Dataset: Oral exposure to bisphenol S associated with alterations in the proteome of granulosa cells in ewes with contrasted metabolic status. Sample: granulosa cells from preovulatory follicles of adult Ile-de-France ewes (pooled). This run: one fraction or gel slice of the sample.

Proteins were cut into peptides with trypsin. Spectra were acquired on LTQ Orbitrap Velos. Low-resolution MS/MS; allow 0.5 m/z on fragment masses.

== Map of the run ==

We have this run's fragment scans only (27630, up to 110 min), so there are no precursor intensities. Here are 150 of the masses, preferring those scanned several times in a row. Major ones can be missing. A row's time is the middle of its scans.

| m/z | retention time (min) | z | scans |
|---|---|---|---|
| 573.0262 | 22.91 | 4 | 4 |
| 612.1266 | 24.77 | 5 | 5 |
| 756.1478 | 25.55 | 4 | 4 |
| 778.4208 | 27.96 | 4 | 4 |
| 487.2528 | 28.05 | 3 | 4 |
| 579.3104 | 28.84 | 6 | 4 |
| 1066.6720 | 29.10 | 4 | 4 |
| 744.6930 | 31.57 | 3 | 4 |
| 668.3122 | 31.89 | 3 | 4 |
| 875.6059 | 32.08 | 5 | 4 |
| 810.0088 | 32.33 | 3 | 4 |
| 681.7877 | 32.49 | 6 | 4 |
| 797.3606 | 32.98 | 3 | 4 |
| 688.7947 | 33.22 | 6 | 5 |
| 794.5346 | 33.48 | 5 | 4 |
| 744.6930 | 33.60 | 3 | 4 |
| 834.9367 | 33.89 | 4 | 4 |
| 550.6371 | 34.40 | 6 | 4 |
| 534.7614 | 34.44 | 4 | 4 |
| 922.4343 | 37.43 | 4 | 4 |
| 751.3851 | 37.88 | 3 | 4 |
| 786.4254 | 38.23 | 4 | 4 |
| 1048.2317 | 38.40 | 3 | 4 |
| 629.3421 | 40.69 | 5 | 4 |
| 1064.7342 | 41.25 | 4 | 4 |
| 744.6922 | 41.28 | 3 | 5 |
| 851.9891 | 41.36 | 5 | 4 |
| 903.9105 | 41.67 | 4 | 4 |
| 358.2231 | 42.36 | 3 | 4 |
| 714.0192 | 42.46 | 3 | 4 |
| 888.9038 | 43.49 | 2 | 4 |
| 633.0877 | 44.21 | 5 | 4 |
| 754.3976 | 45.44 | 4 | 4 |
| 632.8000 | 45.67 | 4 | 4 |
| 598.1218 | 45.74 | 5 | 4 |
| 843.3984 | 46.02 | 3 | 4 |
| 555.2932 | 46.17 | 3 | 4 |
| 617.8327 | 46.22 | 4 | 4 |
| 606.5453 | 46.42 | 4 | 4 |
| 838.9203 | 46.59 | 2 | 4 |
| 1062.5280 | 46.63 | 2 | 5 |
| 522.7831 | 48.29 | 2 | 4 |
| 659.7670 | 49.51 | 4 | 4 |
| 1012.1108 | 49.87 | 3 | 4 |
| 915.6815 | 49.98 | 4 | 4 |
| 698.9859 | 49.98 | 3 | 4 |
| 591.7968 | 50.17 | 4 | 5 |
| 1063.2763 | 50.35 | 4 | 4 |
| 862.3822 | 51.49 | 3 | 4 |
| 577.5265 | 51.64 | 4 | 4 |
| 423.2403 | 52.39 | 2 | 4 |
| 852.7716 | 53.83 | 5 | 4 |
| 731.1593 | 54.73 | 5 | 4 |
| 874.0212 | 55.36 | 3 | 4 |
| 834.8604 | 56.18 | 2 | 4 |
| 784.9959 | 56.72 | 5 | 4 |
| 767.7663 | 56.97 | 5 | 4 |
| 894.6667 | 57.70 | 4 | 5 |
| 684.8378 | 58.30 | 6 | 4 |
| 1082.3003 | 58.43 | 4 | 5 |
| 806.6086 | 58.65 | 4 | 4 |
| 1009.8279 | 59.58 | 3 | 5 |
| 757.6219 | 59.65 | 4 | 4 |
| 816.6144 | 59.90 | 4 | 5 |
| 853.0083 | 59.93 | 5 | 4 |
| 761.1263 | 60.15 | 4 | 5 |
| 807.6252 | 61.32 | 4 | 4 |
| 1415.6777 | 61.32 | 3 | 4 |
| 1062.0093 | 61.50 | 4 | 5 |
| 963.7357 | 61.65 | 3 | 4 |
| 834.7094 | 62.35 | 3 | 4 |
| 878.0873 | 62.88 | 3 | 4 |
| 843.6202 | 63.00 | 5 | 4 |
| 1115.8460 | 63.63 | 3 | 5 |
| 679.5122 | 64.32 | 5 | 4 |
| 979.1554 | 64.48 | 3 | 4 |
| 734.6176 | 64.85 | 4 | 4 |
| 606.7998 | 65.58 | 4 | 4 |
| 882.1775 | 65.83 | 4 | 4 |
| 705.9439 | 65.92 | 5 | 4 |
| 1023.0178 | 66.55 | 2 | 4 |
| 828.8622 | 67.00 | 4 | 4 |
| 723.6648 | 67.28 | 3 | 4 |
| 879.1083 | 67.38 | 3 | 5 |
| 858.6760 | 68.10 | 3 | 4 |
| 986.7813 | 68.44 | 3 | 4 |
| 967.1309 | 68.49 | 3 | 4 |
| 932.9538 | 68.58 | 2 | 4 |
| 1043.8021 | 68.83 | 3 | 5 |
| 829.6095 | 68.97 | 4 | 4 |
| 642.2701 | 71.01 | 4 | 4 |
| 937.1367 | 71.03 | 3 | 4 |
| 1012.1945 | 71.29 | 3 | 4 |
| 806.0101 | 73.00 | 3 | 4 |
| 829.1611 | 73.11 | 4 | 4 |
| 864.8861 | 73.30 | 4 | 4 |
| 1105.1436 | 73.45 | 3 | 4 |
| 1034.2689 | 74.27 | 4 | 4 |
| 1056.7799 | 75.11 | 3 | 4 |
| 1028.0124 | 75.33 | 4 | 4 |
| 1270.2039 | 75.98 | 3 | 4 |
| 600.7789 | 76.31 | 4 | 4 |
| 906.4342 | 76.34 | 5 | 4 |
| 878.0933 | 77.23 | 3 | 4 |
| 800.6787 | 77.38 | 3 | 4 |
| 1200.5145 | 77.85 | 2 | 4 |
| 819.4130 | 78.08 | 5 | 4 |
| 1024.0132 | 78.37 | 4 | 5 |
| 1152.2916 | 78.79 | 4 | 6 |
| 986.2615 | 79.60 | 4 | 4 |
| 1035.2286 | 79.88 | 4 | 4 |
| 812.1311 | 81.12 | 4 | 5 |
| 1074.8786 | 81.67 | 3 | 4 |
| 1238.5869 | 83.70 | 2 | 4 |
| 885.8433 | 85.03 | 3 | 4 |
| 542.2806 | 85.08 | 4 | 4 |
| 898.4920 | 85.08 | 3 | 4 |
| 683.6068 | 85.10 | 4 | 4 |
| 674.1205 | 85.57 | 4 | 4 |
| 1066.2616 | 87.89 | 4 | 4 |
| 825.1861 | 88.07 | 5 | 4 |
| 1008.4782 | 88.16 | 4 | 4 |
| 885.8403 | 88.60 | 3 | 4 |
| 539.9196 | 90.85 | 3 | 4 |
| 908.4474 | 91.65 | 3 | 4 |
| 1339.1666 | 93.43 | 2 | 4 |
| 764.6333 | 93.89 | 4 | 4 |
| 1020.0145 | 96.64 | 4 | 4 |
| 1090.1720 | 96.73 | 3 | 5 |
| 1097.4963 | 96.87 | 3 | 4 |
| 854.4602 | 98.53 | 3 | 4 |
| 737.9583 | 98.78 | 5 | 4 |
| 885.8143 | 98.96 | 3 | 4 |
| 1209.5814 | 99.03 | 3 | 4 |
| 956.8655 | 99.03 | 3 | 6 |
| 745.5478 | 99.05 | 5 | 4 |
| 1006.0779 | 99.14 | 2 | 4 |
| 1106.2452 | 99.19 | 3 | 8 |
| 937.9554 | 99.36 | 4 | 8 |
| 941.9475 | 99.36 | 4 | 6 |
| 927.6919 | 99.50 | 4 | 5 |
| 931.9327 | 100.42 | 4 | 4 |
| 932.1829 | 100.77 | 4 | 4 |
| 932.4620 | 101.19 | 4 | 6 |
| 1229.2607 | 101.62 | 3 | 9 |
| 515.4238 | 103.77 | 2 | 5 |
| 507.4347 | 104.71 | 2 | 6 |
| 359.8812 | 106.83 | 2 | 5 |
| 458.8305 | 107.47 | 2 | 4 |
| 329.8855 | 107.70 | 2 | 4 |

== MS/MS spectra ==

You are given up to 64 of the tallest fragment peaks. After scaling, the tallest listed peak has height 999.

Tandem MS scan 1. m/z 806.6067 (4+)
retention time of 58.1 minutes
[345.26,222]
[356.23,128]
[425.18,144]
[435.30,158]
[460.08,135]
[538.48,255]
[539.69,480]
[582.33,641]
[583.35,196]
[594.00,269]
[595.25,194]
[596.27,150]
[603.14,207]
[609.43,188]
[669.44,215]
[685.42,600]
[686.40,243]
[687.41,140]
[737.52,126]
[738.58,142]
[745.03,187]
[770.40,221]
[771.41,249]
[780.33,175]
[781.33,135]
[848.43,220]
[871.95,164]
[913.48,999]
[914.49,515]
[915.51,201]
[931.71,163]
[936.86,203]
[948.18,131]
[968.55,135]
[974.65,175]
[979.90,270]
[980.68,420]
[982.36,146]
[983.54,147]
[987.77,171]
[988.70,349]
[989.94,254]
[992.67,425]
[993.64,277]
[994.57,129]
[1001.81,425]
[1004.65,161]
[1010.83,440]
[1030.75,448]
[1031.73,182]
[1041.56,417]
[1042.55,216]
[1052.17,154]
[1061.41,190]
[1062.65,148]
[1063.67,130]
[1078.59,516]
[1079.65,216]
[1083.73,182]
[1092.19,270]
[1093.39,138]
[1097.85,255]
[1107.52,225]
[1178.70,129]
Labelled peaks: 425.18 = y3 +YSR; 538.48 = y4 +L; 685.42 = y5 +F; 848.43 = y6 +Y; 992.67 = y8 +GS; 1178.70 = y10 +AD; 931.71 = y16++; 1010.83 = y18++ +GT; 1092.19 = y19++ +Y; 356.23 = b3 +ARQ; 582.33 = b5 +PE; 669.44 = b6 +S; 913.48 = b8 +ED; 1041.56 = b9 +K; 603.14 = b10++ +Y; 435.30 = b4-H2O; 1107.52 = y9 or b20-H2O++; 583.35 = b5 isotope; 686.40 = y5 isotope; 914.49 = b8 isotope; 993.64 = y8 isotope; 1042.55 = b9 isotope
Match: ARQPESEDKYGTTTSQLDADGSYFLYSR with a calcium ion in place of two protons (+37.947 Da); the site is not settled
Probability: 0.90

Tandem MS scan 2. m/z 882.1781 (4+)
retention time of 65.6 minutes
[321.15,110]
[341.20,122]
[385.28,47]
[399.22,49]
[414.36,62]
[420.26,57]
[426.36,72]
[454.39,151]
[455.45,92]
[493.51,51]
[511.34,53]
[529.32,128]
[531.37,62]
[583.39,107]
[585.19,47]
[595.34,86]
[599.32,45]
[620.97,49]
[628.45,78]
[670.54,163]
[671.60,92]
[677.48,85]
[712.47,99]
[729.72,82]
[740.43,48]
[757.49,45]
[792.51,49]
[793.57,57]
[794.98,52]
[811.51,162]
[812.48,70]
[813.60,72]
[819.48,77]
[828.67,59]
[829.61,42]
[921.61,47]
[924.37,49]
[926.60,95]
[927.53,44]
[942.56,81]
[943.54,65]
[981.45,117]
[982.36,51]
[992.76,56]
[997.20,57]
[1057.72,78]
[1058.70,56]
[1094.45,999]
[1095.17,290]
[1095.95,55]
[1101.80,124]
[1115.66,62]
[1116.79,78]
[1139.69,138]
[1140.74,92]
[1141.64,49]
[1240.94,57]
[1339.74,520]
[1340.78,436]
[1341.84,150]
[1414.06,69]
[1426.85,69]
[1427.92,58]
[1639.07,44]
Labelled peaks: 321.15 = y2 +C(+71.04)K; 420.26 = y3 +V; 454.39 = y7++; 385.28 = b3 +SHC(+57.02); 399.22 = b7++; 926.60 = b8 +E; 677.48 = b12++; 1057.72 = b19++; 927.53 = b8 isotope
Match: SHC(+57.02)IAEVEKDAIPENLPPLTADFAEDKDVC(+71.04)K
Probability: 0.30

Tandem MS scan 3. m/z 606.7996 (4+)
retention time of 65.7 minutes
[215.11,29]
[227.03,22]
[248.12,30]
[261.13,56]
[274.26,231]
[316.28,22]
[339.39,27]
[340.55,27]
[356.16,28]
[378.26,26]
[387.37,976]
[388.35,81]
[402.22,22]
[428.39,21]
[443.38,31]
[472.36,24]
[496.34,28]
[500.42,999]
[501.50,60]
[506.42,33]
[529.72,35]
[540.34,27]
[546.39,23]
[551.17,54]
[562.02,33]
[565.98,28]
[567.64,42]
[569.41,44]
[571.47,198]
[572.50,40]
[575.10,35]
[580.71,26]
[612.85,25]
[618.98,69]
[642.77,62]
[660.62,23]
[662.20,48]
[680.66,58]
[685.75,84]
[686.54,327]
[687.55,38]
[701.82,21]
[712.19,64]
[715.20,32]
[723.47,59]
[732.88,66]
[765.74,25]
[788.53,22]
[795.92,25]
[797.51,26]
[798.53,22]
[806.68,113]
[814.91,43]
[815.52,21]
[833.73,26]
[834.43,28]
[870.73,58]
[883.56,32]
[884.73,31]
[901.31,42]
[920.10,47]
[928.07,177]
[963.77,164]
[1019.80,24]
Labelled peaks: 274.26 = y2 +VR; 387.37 = y3 +I; 500.42 = y4 +L; 571.47 = y5 +A; 732.88 = b12++; 806.68 = b13++ +F; 388.35 = y3 isotope; 501.50 = y4 isotope; 572.50 = y5 isotope
Match: NC(+57.02)ELFEKHGEYGFQNALIVR
Probability: 0.90

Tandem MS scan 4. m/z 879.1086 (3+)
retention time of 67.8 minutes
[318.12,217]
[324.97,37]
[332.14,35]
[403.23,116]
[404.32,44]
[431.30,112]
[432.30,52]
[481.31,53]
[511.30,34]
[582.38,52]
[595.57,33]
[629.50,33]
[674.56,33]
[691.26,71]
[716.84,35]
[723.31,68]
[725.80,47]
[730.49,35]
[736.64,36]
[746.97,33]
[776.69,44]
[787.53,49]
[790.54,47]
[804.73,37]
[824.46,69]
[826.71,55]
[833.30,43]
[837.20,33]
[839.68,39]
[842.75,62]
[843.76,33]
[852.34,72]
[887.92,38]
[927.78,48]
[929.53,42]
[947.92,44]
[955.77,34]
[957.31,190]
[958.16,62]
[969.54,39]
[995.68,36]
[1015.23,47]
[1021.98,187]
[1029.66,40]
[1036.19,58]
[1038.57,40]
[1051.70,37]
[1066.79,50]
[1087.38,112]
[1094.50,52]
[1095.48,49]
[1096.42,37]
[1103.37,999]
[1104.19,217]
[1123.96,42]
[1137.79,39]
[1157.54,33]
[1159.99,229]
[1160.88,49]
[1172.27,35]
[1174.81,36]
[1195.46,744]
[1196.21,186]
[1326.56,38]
Labelled peaks: 824.46 = y7; 957.31 = y17++; 1021.98 = y18++ +E; 1103.37 = y19++ +Y; 1159.99 = y20++ +I; 1195.46 = y21++ +A; 318.12 = b3 +VM(+15.99)A; 431.30 = b4 +I; 723.31 = b6 +YE; 403.23 = y4-NH3 or a4
Match: VM(+15.99)AIYEGFTVQNEANKYQLSVSK
Probability: 0.99

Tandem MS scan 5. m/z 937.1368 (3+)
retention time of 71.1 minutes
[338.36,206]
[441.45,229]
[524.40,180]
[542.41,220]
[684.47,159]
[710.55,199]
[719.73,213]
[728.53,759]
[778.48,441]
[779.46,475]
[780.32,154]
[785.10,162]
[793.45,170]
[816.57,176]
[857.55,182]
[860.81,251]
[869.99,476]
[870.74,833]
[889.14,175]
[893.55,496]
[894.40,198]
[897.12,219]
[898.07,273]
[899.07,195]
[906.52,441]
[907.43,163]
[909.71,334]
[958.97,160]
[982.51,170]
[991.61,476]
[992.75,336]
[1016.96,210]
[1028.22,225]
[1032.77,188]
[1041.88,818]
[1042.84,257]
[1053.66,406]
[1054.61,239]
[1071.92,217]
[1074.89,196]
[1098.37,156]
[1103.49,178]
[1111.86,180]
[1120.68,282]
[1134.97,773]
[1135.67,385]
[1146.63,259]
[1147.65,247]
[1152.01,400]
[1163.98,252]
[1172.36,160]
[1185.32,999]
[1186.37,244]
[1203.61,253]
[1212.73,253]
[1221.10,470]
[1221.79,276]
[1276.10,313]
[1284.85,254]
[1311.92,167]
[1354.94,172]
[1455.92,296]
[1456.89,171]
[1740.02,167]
Labelled peaks: 778.48 = y7; 893.55 = y8 +D; 1120.68 = y10 +KV; 1221.79 = y11 +T; 1455.92 = y13 +PH; 869.99 = y15++ +PW; 1041.88 = y18++ +TEL; 1134.97 = y19++ +W; 1185.32 = y20++ +T; 1221.10 = y21++ +A; 1284.85 = y22++ +Q; 441.45 = b5; 542.41 = b6 +T; 1354.94 = b12; 909.71 = b16++; 958.97 = b17++ +V; 1016.96 = b18++ +D; 719.73 = y13-H2O++; 1032.77 = y18-H2O++; 524.40 = b6-H2O; 710.55 = b7-H2O; 1053.66 = b10-H2O; 1071.92 = b20-H2O++; 728.53 = b7 or y13++; 894.40 = y8 isotope; 1054.61 = b10-H2O isotope; 1456.89 = y13 isotope
Match: LGAQATWTELPWPHTKVDGALC(+57.02)TEK
Probability: 0.99

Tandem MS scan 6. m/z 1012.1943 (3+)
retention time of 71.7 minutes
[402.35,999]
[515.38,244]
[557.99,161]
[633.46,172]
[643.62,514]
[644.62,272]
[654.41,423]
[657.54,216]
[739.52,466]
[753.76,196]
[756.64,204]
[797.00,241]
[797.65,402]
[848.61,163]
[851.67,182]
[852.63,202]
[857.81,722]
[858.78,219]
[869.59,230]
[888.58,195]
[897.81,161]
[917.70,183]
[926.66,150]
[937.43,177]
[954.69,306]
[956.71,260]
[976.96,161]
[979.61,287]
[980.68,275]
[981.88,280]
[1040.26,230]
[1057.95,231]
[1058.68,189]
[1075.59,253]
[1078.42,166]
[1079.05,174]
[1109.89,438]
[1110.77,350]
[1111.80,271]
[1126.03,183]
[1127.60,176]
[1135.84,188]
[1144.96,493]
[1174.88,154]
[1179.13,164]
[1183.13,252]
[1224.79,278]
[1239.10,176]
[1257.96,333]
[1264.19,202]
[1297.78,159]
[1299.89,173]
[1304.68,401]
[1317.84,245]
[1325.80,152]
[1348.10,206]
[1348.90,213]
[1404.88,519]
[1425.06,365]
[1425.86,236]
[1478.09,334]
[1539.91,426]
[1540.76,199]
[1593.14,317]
Labelled peaks: 402.35 = y4; 515.38 = y5 +I; 643.62 = y6 +K; 756.64 = y7 +I; 857.81 = y8 +T; 956.71 = y9 +V; 1057.95 = y10 +T; 1144.96 = y11 +S; 1257.96 = y12 +L; 1478.09 = y14 +GY; 739.52 = y14++; 1593.14 = y15 +N(+0.98); 797.00 = y15++; 897.81 = y17++ +SN; 954.69 = y18++ +N; 1126.03 = y21++ +TQL; 1348.10 = y25++; 1127.60 = b10; 1040.26 = b19++; 654.41 = b6-NH3; 869.59 = b8-NH3; 1224.79 = b11-NH3; 644.62 = y6 isotope; 858.78 = y8 isotope
Match: QVLSNENTQLNSNN(+0.98)GYLSTVTIKIPASK
Probability: 0.95

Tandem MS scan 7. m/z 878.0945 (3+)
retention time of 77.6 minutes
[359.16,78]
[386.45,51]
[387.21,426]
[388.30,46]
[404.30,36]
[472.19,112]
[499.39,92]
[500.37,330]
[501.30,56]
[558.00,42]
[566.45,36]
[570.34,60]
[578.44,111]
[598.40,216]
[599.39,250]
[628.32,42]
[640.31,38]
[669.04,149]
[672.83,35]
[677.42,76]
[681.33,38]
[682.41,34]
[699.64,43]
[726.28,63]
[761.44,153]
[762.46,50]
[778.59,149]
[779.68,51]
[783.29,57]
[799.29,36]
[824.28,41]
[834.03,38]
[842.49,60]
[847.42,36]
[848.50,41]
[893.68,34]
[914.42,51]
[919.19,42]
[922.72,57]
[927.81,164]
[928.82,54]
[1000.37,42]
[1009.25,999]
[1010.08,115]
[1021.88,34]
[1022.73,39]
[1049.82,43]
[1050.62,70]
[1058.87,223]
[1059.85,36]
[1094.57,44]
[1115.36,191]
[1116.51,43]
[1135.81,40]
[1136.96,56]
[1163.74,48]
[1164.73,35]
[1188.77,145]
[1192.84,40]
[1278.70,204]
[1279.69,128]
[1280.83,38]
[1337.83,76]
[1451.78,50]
Labelled peaks: 578.44 = y4; 778.59 = y6 +TV; 1135.81 = y9 +NGW; 1192.84 = y10 +G; 640.31 = y11++ +S; 669.04 = y12++ +G; 1451.78 = y13 +D; 847.42 = y15++ +EI; 1009.25 = y17++ +YC(+57.02); 1058.87 = y18++ +V; 1115.36 = y19++ +L; 1188.77 = y20++ +F; 404.30 = b3 +QQF; 387.21 = b3-NH3; 499.39 = b4-H2O; 500.37 = b4-NH3; 598.40 = b5-H2O; 599.39 = b5-NH3; 1278.70 = b10-H2O; 761.44 = b6-H2O or y6-NH3; 927.81 = y16++ or b16++; 388.30 = b3-NH3 isotope; 501.30 = b4-NH3 isotope; 779.68 = y6 isotope
Match: QQFLVYC(+57.02)EIDGSGNGWTVFQKR
Probability: 0.99

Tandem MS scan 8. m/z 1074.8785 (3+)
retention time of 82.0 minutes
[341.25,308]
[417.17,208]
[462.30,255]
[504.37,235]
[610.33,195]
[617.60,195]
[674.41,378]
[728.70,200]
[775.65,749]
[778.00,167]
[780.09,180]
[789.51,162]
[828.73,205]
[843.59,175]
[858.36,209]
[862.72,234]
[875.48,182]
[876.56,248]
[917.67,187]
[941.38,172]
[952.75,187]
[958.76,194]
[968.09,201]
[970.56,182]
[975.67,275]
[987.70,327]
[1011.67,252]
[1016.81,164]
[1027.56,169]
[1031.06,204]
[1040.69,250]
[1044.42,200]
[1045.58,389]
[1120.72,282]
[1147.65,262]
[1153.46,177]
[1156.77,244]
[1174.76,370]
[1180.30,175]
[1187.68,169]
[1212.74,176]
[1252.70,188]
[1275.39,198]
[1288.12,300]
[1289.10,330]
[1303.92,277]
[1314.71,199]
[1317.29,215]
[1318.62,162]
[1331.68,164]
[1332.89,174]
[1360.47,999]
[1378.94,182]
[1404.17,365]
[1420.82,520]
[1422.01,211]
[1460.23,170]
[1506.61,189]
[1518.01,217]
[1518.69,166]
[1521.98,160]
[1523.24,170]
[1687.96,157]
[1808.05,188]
Labelled peaks: 504.37 = y4; 617.60 = y5 +I; 674.41 = y6 +G; 775.65 = y7 +T; 917.67 = y9 +AA; 1045.58 = y11 +GA; 1174.76 = y12 +E; 1332.89 = y14 +GT; 1518.01 = b15; 1360.47 = b28++; 1404.17 = b29++ +S; 1460.23 = b30++ +I; 1156.77 = y12-H2O; 1314.71 = y14-H2O; 1687.96 = y17-H2O; 1180.30 = b24-H2O++; 1275.39 = b26++ or y26-H2O++; 1303.92 = b13 or b27++
Match: DLVVTQVVHGAALDVDEEGTEGAAATGISIER
Probability: 0.90

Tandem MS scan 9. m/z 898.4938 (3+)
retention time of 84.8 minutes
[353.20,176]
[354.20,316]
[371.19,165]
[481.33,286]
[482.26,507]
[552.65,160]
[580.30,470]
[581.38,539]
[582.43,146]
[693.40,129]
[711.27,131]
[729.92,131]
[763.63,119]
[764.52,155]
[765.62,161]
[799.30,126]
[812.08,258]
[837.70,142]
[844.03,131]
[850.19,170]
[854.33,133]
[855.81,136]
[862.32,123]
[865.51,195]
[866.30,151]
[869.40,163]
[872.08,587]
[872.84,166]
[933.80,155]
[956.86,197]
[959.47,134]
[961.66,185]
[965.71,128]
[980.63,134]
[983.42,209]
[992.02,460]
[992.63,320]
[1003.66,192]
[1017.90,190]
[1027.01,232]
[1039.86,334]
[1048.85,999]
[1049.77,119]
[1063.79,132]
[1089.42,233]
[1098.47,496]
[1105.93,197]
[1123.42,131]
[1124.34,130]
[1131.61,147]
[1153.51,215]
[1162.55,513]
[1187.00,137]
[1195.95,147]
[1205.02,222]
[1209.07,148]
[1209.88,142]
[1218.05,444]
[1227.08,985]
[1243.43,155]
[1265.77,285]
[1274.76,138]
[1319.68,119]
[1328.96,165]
Labelled peaks: 965.71 = y8; 729.92 = y12++; 956.86 = y16++; 992.02 = y17++ +A; 1048.85 = y18++ +I; 1098.47 = y19++ +V; 1162.55 = y20++ +Q; 1227.08 = y21++ +E; 371.19 = b3 +QLE; 711.27 = b6 +QVI; 1218.05 = b21++; 353.20 = b3-H2O; 354.20 = b3-NH3; 482.26 = b4-NH3; 580.30 = b5-H2O; 581.38 = b5-NH3; 693.40 = b6-H2O; 764.52 = b7-H2O; 582.43 = b5-NH3 isotope
Match: QLEQVIAINLLPSRDTQYLSLIK plus a potassium ion in place of a proton (+37.956 Da), site not determined
Probability: 0.40

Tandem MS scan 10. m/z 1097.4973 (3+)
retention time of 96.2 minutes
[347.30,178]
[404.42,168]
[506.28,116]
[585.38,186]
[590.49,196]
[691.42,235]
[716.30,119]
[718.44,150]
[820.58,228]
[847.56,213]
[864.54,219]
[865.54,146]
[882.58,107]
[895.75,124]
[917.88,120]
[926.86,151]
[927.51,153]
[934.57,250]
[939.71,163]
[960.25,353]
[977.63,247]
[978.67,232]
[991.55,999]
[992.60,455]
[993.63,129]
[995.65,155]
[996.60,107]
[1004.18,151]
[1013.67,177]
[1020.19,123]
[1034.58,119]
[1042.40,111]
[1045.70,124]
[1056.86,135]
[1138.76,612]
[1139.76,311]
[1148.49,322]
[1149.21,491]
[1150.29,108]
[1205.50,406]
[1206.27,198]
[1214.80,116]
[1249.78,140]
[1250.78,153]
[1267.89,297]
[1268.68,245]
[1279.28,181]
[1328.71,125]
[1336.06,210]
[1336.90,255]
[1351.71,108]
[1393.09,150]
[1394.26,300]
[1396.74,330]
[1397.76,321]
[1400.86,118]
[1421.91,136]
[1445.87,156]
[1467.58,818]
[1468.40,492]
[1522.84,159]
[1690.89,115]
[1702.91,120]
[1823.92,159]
Labelled peaks: 347.30 = y3 +VTK; 404.42 = y4 +G; 590.49 = y5 +W; 691.42 = y6 +T; 820.58 = y7 +E; 934.57 = y8 +N; 991.55 = y9 +G; 1138.76 = y10 +F; 1267.89 = y11 +E; 1396.74 = y12 +E; 1467.58 = y13 +A; 926.86 = y16++ +E(+21.98)AY; 1148.49 = y20++; 1205.50 = y21++ +L; 1336.06 = y23++ +NF; 1393.09 = y24++ +D; 506.28 = b5; 882.58 = b8 +DNF; 995.65 = b9 +L; 1823.92 = b16; 718.44 = b7-NH3; 864.54 = b8-H2O; 977.63 = b9-H2O; 865.54 = b8-H2O isotope; 992.60 = y9 isotope; 996.60 = b9 isotope; 1139.76 = y10 isotope; 1397.76 = y12 isotope; 1468.40 = y13 isotope
Match: SGTIFDNFLITNDEAYAEEFGNETWGVTK, carrying a sodium ion in place of a proton (+21.982 Da) at an undetermined site
Probability: 0.90

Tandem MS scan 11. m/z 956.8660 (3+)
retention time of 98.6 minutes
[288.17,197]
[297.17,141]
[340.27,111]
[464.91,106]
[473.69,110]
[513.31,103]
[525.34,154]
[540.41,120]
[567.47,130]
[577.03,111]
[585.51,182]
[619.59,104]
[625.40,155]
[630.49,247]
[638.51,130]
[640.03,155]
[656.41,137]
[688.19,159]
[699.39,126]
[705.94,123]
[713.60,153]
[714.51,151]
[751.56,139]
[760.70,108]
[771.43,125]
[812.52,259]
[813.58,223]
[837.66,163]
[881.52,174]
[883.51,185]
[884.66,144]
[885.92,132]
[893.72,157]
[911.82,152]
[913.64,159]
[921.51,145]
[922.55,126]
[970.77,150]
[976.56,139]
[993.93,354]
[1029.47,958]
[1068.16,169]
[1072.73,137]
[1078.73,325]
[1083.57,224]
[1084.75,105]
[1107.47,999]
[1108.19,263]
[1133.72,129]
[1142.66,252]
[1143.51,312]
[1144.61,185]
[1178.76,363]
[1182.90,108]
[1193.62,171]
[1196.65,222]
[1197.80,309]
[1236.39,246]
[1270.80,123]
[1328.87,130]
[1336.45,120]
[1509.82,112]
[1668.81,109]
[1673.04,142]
Labelled peaks: 630.49 = y5; 1072.73 = y9; 1270.80 = y11 +VV; 1673.04 = y15; 893.72 = y16++ +L; 993.93 = y18++ +SL; 1029.47 = y19++ +A; 1078.73 = y20++ +V; 1107.47 = y21++ +G; 1142.66 = y22++ +A; 585.51 = b6; 656.41 = b7 +A; 812.52 = b9 +GV; 883.51 = b10 +A; 1083.57 = b12 +SL; 1196.65 = b13 +L; 713.60 = b8 or y20-H2O+++; 1084.75 = b12 isotope
Match: TALLDAAGVASLLTTAEVVVTEIPKEEK
Probability: 0.90

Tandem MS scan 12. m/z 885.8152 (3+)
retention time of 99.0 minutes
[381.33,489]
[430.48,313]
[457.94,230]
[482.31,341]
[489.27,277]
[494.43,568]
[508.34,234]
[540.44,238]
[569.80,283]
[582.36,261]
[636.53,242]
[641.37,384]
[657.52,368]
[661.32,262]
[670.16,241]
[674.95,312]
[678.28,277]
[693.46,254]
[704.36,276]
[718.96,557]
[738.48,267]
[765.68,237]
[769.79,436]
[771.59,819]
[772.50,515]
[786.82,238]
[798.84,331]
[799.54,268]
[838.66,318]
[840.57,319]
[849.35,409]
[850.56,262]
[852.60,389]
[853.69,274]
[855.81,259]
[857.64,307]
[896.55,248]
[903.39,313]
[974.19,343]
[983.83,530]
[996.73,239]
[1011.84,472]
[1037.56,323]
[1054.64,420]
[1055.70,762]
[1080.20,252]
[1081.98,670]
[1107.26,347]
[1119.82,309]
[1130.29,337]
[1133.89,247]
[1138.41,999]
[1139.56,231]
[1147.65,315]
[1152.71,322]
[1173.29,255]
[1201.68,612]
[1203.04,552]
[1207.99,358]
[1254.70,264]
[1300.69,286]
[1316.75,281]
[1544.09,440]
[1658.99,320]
Labelled peaks: 381.33 = y3 +SFK; 494.43 = y4 +I; 657.52 = y5 +Y; 771.59 = y6 +N; 983.83 = y8 +LV; 1054.64 = y9 +A; 1201.68 = y10 +F; 1300.69 = y11 +V; 540.44 = b5; 896.55 = b8 +KDL; 1011.84 = b9 +D; 1254.70 = b11 +QD; 678.28 = b12++ +T; 1081.98 = b19++; 1138.41 = b20++ +I; 765.68 = b7-H2O; 772.50 = y6 isotope
Match: IVDLVKDLDQDTVFALVNYISFK
Probability: 0.99

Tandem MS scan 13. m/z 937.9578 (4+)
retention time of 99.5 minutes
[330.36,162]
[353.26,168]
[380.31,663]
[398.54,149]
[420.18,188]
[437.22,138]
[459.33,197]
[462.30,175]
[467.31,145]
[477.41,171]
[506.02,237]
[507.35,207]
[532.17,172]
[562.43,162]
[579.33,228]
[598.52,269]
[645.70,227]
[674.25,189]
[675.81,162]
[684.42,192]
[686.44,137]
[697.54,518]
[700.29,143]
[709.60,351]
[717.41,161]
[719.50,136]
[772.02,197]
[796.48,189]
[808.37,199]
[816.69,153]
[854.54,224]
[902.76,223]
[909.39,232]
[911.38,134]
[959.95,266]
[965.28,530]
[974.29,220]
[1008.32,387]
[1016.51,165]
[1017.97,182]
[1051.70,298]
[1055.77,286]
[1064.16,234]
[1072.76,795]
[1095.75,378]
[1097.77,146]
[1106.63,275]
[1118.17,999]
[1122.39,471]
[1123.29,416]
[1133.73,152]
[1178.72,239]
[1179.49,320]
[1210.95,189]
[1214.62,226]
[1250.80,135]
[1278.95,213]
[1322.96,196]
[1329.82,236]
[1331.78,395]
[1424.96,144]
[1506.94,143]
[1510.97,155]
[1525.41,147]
Labelled peaks: 420.18 = y4; 507.35 = y5 +S; 1329.82 = y12; 1008.32 = y19++; 1072.76 = y20++ +E; 1122.39 = y21++ +V; 1178.72 = y22++ +L; 1278.95 = y24++ +EA; 1017.97 = y30+++; 1118.17 = y33+++ +STL; 398.54 = b5; 1051.70 = b12; 697.54 = b16++; 1506.94 = b17 +L; 1210.95 = b26++; 717.41 = y7-H2O; 380.31 = b5-H2O; 467.31 = b6-H2O; 902.76 = b20-H2O++; 1095.75 = b24-H2O++
Match: TGPAASTLSDGAAAEALVESSEVAVIGFFKDVESDSAK plus a sodium ion in place of a proton (+21.982 Da), site not determined
Probability: 0.40

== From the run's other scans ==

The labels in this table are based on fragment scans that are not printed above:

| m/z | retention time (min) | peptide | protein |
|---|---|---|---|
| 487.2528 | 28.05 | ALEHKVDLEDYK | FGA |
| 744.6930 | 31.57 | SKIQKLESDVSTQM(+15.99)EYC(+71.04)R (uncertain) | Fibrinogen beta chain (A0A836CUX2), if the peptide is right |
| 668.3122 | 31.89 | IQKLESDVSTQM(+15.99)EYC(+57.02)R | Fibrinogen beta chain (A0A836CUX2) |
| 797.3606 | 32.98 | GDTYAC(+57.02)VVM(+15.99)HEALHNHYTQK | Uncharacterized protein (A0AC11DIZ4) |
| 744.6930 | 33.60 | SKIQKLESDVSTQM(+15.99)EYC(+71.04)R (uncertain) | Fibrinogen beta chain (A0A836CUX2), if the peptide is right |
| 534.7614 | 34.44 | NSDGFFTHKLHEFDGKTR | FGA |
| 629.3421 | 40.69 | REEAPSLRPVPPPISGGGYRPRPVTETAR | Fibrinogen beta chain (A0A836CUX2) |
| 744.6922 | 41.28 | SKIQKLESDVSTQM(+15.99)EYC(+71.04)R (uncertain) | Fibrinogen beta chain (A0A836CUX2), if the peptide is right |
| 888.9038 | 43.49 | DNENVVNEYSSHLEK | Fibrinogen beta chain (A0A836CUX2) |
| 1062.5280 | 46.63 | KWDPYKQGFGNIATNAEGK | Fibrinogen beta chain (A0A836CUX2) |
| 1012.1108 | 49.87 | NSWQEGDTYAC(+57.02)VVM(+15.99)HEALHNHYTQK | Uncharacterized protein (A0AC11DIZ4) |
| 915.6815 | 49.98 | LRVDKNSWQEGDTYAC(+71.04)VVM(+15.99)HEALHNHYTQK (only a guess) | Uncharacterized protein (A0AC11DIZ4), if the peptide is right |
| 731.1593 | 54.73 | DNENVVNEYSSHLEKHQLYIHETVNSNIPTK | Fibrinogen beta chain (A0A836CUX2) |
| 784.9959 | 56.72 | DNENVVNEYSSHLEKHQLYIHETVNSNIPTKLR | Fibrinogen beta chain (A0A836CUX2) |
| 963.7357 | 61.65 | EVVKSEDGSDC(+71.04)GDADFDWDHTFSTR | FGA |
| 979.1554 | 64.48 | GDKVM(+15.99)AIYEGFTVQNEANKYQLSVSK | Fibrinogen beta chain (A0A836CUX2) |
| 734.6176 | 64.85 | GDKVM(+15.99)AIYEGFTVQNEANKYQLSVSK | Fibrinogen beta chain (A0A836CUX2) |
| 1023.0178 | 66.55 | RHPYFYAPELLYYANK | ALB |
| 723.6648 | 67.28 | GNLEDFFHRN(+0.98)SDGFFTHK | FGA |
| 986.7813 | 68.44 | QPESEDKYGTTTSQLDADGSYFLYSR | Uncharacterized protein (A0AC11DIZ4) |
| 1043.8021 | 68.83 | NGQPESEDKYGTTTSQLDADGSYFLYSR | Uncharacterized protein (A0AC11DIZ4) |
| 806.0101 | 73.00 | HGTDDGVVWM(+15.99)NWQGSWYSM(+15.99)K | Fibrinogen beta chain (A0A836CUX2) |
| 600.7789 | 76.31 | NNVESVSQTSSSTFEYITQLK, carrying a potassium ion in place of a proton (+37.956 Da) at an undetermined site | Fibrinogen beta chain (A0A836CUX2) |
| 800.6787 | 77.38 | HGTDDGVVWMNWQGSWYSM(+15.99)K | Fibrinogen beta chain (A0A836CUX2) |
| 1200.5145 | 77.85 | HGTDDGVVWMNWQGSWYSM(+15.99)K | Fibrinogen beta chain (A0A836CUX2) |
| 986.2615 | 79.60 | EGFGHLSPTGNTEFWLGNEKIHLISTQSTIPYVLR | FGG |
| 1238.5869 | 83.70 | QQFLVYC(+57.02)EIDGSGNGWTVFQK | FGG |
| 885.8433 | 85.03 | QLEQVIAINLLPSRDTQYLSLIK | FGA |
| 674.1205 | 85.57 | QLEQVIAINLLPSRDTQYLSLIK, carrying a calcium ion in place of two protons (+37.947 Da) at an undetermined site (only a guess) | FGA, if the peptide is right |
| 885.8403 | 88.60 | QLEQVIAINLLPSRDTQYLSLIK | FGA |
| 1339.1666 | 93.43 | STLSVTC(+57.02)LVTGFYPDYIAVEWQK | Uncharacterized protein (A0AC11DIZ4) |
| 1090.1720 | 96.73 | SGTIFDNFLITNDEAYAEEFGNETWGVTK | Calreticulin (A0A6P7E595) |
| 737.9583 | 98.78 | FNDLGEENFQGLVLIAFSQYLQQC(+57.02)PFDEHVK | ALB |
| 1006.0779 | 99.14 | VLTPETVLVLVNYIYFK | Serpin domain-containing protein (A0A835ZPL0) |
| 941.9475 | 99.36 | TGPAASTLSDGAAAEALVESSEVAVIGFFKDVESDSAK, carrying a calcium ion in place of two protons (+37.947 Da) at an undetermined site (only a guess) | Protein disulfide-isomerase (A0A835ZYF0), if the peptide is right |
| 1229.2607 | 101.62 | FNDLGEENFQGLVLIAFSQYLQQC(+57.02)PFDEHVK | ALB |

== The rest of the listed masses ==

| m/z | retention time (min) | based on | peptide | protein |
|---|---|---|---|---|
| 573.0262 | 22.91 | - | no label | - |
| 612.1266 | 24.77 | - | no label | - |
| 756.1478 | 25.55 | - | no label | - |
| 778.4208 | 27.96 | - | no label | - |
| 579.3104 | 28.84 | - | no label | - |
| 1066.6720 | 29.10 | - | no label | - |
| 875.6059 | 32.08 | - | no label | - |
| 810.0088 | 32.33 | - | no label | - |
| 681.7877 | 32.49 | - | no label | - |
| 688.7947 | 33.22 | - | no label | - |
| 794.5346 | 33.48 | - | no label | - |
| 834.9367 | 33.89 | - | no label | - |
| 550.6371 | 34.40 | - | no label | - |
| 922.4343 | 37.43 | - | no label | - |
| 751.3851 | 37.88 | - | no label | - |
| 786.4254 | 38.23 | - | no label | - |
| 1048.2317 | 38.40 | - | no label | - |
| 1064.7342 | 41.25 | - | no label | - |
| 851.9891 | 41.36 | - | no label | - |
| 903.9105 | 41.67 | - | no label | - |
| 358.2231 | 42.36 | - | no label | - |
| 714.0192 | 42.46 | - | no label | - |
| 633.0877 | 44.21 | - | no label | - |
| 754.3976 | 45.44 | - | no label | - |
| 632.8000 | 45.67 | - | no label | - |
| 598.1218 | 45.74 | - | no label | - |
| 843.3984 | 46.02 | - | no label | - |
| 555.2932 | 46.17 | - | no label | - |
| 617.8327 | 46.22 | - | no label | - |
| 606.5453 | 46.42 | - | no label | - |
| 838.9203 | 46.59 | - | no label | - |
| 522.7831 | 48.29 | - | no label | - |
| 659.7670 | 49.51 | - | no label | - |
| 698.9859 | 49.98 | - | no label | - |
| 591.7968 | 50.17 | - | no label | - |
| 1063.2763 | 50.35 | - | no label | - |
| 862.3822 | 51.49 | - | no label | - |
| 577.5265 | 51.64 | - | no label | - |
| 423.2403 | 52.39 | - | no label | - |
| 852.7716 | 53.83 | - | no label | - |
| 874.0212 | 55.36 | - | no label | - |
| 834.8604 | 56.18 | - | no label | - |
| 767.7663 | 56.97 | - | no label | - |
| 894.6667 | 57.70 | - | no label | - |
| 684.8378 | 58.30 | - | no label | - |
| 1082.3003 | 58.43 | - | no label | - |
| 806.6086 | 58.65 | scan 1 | ARQPESEDKYGTTTSQLDADGSYFLYSR with a calcium ion in place of two protons (+37.947 Da) (unlocalised) | Uncharacterized protein (A0AC11DIZ4) |
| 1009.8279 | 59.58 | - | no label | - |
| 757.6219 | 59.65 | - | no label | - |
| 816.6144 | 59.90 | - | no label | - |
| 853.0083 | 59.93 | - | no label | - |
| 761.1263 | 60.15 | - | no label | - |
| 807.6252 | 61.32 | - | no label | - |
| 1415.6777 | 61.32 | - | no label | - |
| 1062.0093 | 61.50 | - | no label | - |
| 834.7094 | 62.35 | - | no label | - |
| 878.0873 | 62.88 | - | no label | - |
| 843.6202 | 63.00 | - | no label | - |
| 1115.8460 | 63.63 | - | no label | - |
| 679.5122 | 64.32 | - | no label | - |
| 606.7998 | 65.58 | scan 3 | NC(+57.02)ELFEKHGEYGFQNALIVR | ALB |
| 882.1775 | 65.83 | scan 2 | SHC(+57.02)IAEVEKDAIPENLPPLTADFAEDKDVC(+71.04)K (only a guess) | ALB of Bos taurus, a contaminant, if the peptide is right |
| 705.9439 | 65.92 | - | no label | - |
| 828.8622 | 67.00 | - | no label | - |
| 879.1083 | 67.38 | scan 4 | VM(+15.99)AIYEGFTVQNEANKYQLSVSK | Fibrinogen beta chain (A0A836CUX2) |
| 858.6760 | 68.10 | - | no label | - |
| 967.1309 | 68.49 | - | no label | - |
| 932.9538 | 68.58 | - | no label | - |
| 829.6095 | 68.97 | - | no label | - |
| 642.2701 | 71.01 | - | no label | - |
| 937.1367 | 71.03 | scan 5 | LGAQATWTELPWPHTKVDGALC(+57.02)TEK | HPX |
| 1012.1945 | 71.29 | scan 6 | QVLSNENTQLNSNN(+0.98)GYLSTVTIKIPASK | Complement C3 (A0A836AC75) |
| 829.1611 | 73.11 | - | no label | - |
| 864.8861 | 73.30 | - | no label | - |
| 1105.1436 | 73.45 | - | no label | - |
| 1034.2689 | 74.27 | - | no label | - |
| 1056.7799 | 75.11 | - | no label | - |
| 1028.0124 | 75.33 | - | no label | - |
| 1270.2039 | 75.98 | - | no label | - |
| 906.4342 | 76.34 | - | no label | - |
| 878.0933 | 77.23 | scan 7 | QQFLVYC(+57.02)EIDGSGNGWTVFQKR | FGG |
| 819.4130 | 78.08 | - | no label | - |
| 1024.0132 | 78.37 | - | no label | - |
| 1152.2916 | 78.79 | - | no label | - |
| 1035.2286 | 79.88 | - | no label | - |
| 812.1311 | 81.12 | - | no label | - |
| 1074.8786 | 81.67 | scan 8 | DLVVTQVVHGAALDVDEEGTEGAAATGISIER | a variant or close relative of Serpin domain-containing protein (A0A835ZPL0) |
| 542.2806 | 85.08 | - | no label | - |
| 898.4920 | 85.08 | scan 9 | QLEQVIAINLLPSRDTQYLSLIK with a potassium ion in place of a proton (+37.956 Da) (unlocalised) (only a guess) | FGA, if the peptide is right |
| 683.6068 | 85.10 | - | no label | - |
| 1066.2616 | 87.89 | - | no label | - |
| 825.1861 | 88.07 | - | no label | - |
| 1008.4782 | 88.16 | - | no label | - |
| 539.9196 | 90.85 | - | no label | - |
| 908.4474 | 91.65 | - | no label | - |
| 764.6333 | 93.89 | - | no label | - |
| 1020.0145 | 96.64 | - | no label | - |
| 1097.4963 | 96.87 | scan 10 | SGTIFDNFLITNDEAYAEEFGNETWGVTK, carrying a sodium ion in place of a proton (+21.982 Da) at an undetermined site | Calreticulin (A0A6P7E595) |
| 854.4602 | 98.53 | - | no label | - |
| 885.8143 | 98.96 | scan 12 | IVDLVKDLDQDTVFALVNYISFK | Alpha-1-antiproteinase (P12725) |
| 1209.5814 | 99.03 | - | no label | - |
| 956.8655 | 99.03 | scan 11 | TALLDAAGVASLLTTAEVVVTEIPKEEK | HSPD1 |
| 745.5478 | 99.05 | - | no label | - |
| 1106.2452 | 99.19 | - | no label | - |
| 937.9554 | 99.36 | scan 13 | TGPAASTLSDGAAAEALVESSEVAVIGFFKDVESDSAK + a sodium ion in place of a proton (+21.982 Da) (site open) (only a guess) | Protein disulfide-isomerase (A0A835ZYF0), if the peptide is right |
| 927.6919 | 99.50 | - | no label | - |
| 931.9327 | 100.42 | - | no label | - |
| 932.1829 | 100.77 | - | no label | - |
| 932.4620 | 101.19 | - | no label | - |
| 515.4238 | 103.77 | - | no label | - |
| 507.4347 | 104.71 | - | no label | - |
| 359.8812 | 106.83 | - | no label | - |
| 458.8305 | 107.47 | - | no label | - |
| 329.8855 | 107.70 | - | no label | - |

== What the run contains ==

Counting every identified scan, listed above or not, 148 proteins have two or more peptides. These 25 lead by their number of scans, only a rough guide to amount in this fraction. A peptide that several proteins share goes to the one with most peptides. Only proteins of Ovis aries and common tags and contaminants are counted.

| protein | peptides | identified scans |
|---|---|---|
| Albumin (ALB, P14639) | 124 | 789 |
| Fibrinogen beta chain (JEQ12_007054, A0A836CUX2) | 86 | 692 |
| Fibrinogen alpha chain (FGA, A0AC11E6W8) | 76 | 518 |
| Uncharacterized protein (A0AC11DIZ4) | 34 | 264 |
| Fibrinogen gamma chain (FGG, A0AC11BYL8) | 38 | 222 |
| Complement C3 (JEQ12_016412, A0A836AC75) | 66 | 133 |
| Vimentin (JEQ12_004197, A0A6P3EK74) | 40 | 99 |
| Protein disulfide-isomerase (JEQ12_002549, A0A835ZYF0) | 42 | 98 |
| Serpin domain-containing protein (JEQ12_008022, A0A835ZPL0) | 27 | 86 |
| Protein disulfide isomerase family A member 3 (PDIA3, A0AC11CY82) | 31 | 73 |
| Hemopexin (HPX, A0AC11BH07) | 25 | 63 |
| Cytoskeleton-associated protein 4 (JEQ12_014754, A0A836AKH0) | 32 | 60 |
| Calreticulin (JEQ12_016251, A0A6P7E595) | 21 | 60 |
| Hyaluronan and proteoglycan link protein 3 (JEQ12_007709, A0A835ZXX5) | 20 | 55 |
| Uncharacterized protein (HSPD1, A0AC11EH15) | 27 | 54 |
| ATP synthase subunit alpha (JEQ12_012011, A0A8N7XJ64) | 27 | 51 |
| Protein disulfide-isomerase A6 (PDIA6, A0A6P3YI89) | 21 | 46 |
| Alpha-2-HS-glycoprotein (AHSG, P29701) | 15 | 42 |
| ATP synthase subunit beta (JEQ12_014590, A0A836AL76) | 20 | 40 |
| GC vitamin D binding protein (GC, A0AC11ANI3) | 17 | 39 |
| Alpha-1-antiproteinase (P12725) | 17 | 38 |
| Uncharacterized protein (A0AC11BDH1) | 16 | 38 |
| Ribophorin II (RPN2, A0AC11B8P2) | 17 | 37 |
| Serine protease 1 (PRSS1, P00760, Bos taurus), a common contaminant | 7 | 37 |
| Tubulin alpha 1b (TUBA1B, A0AC11ARH8) | 18 | 35 |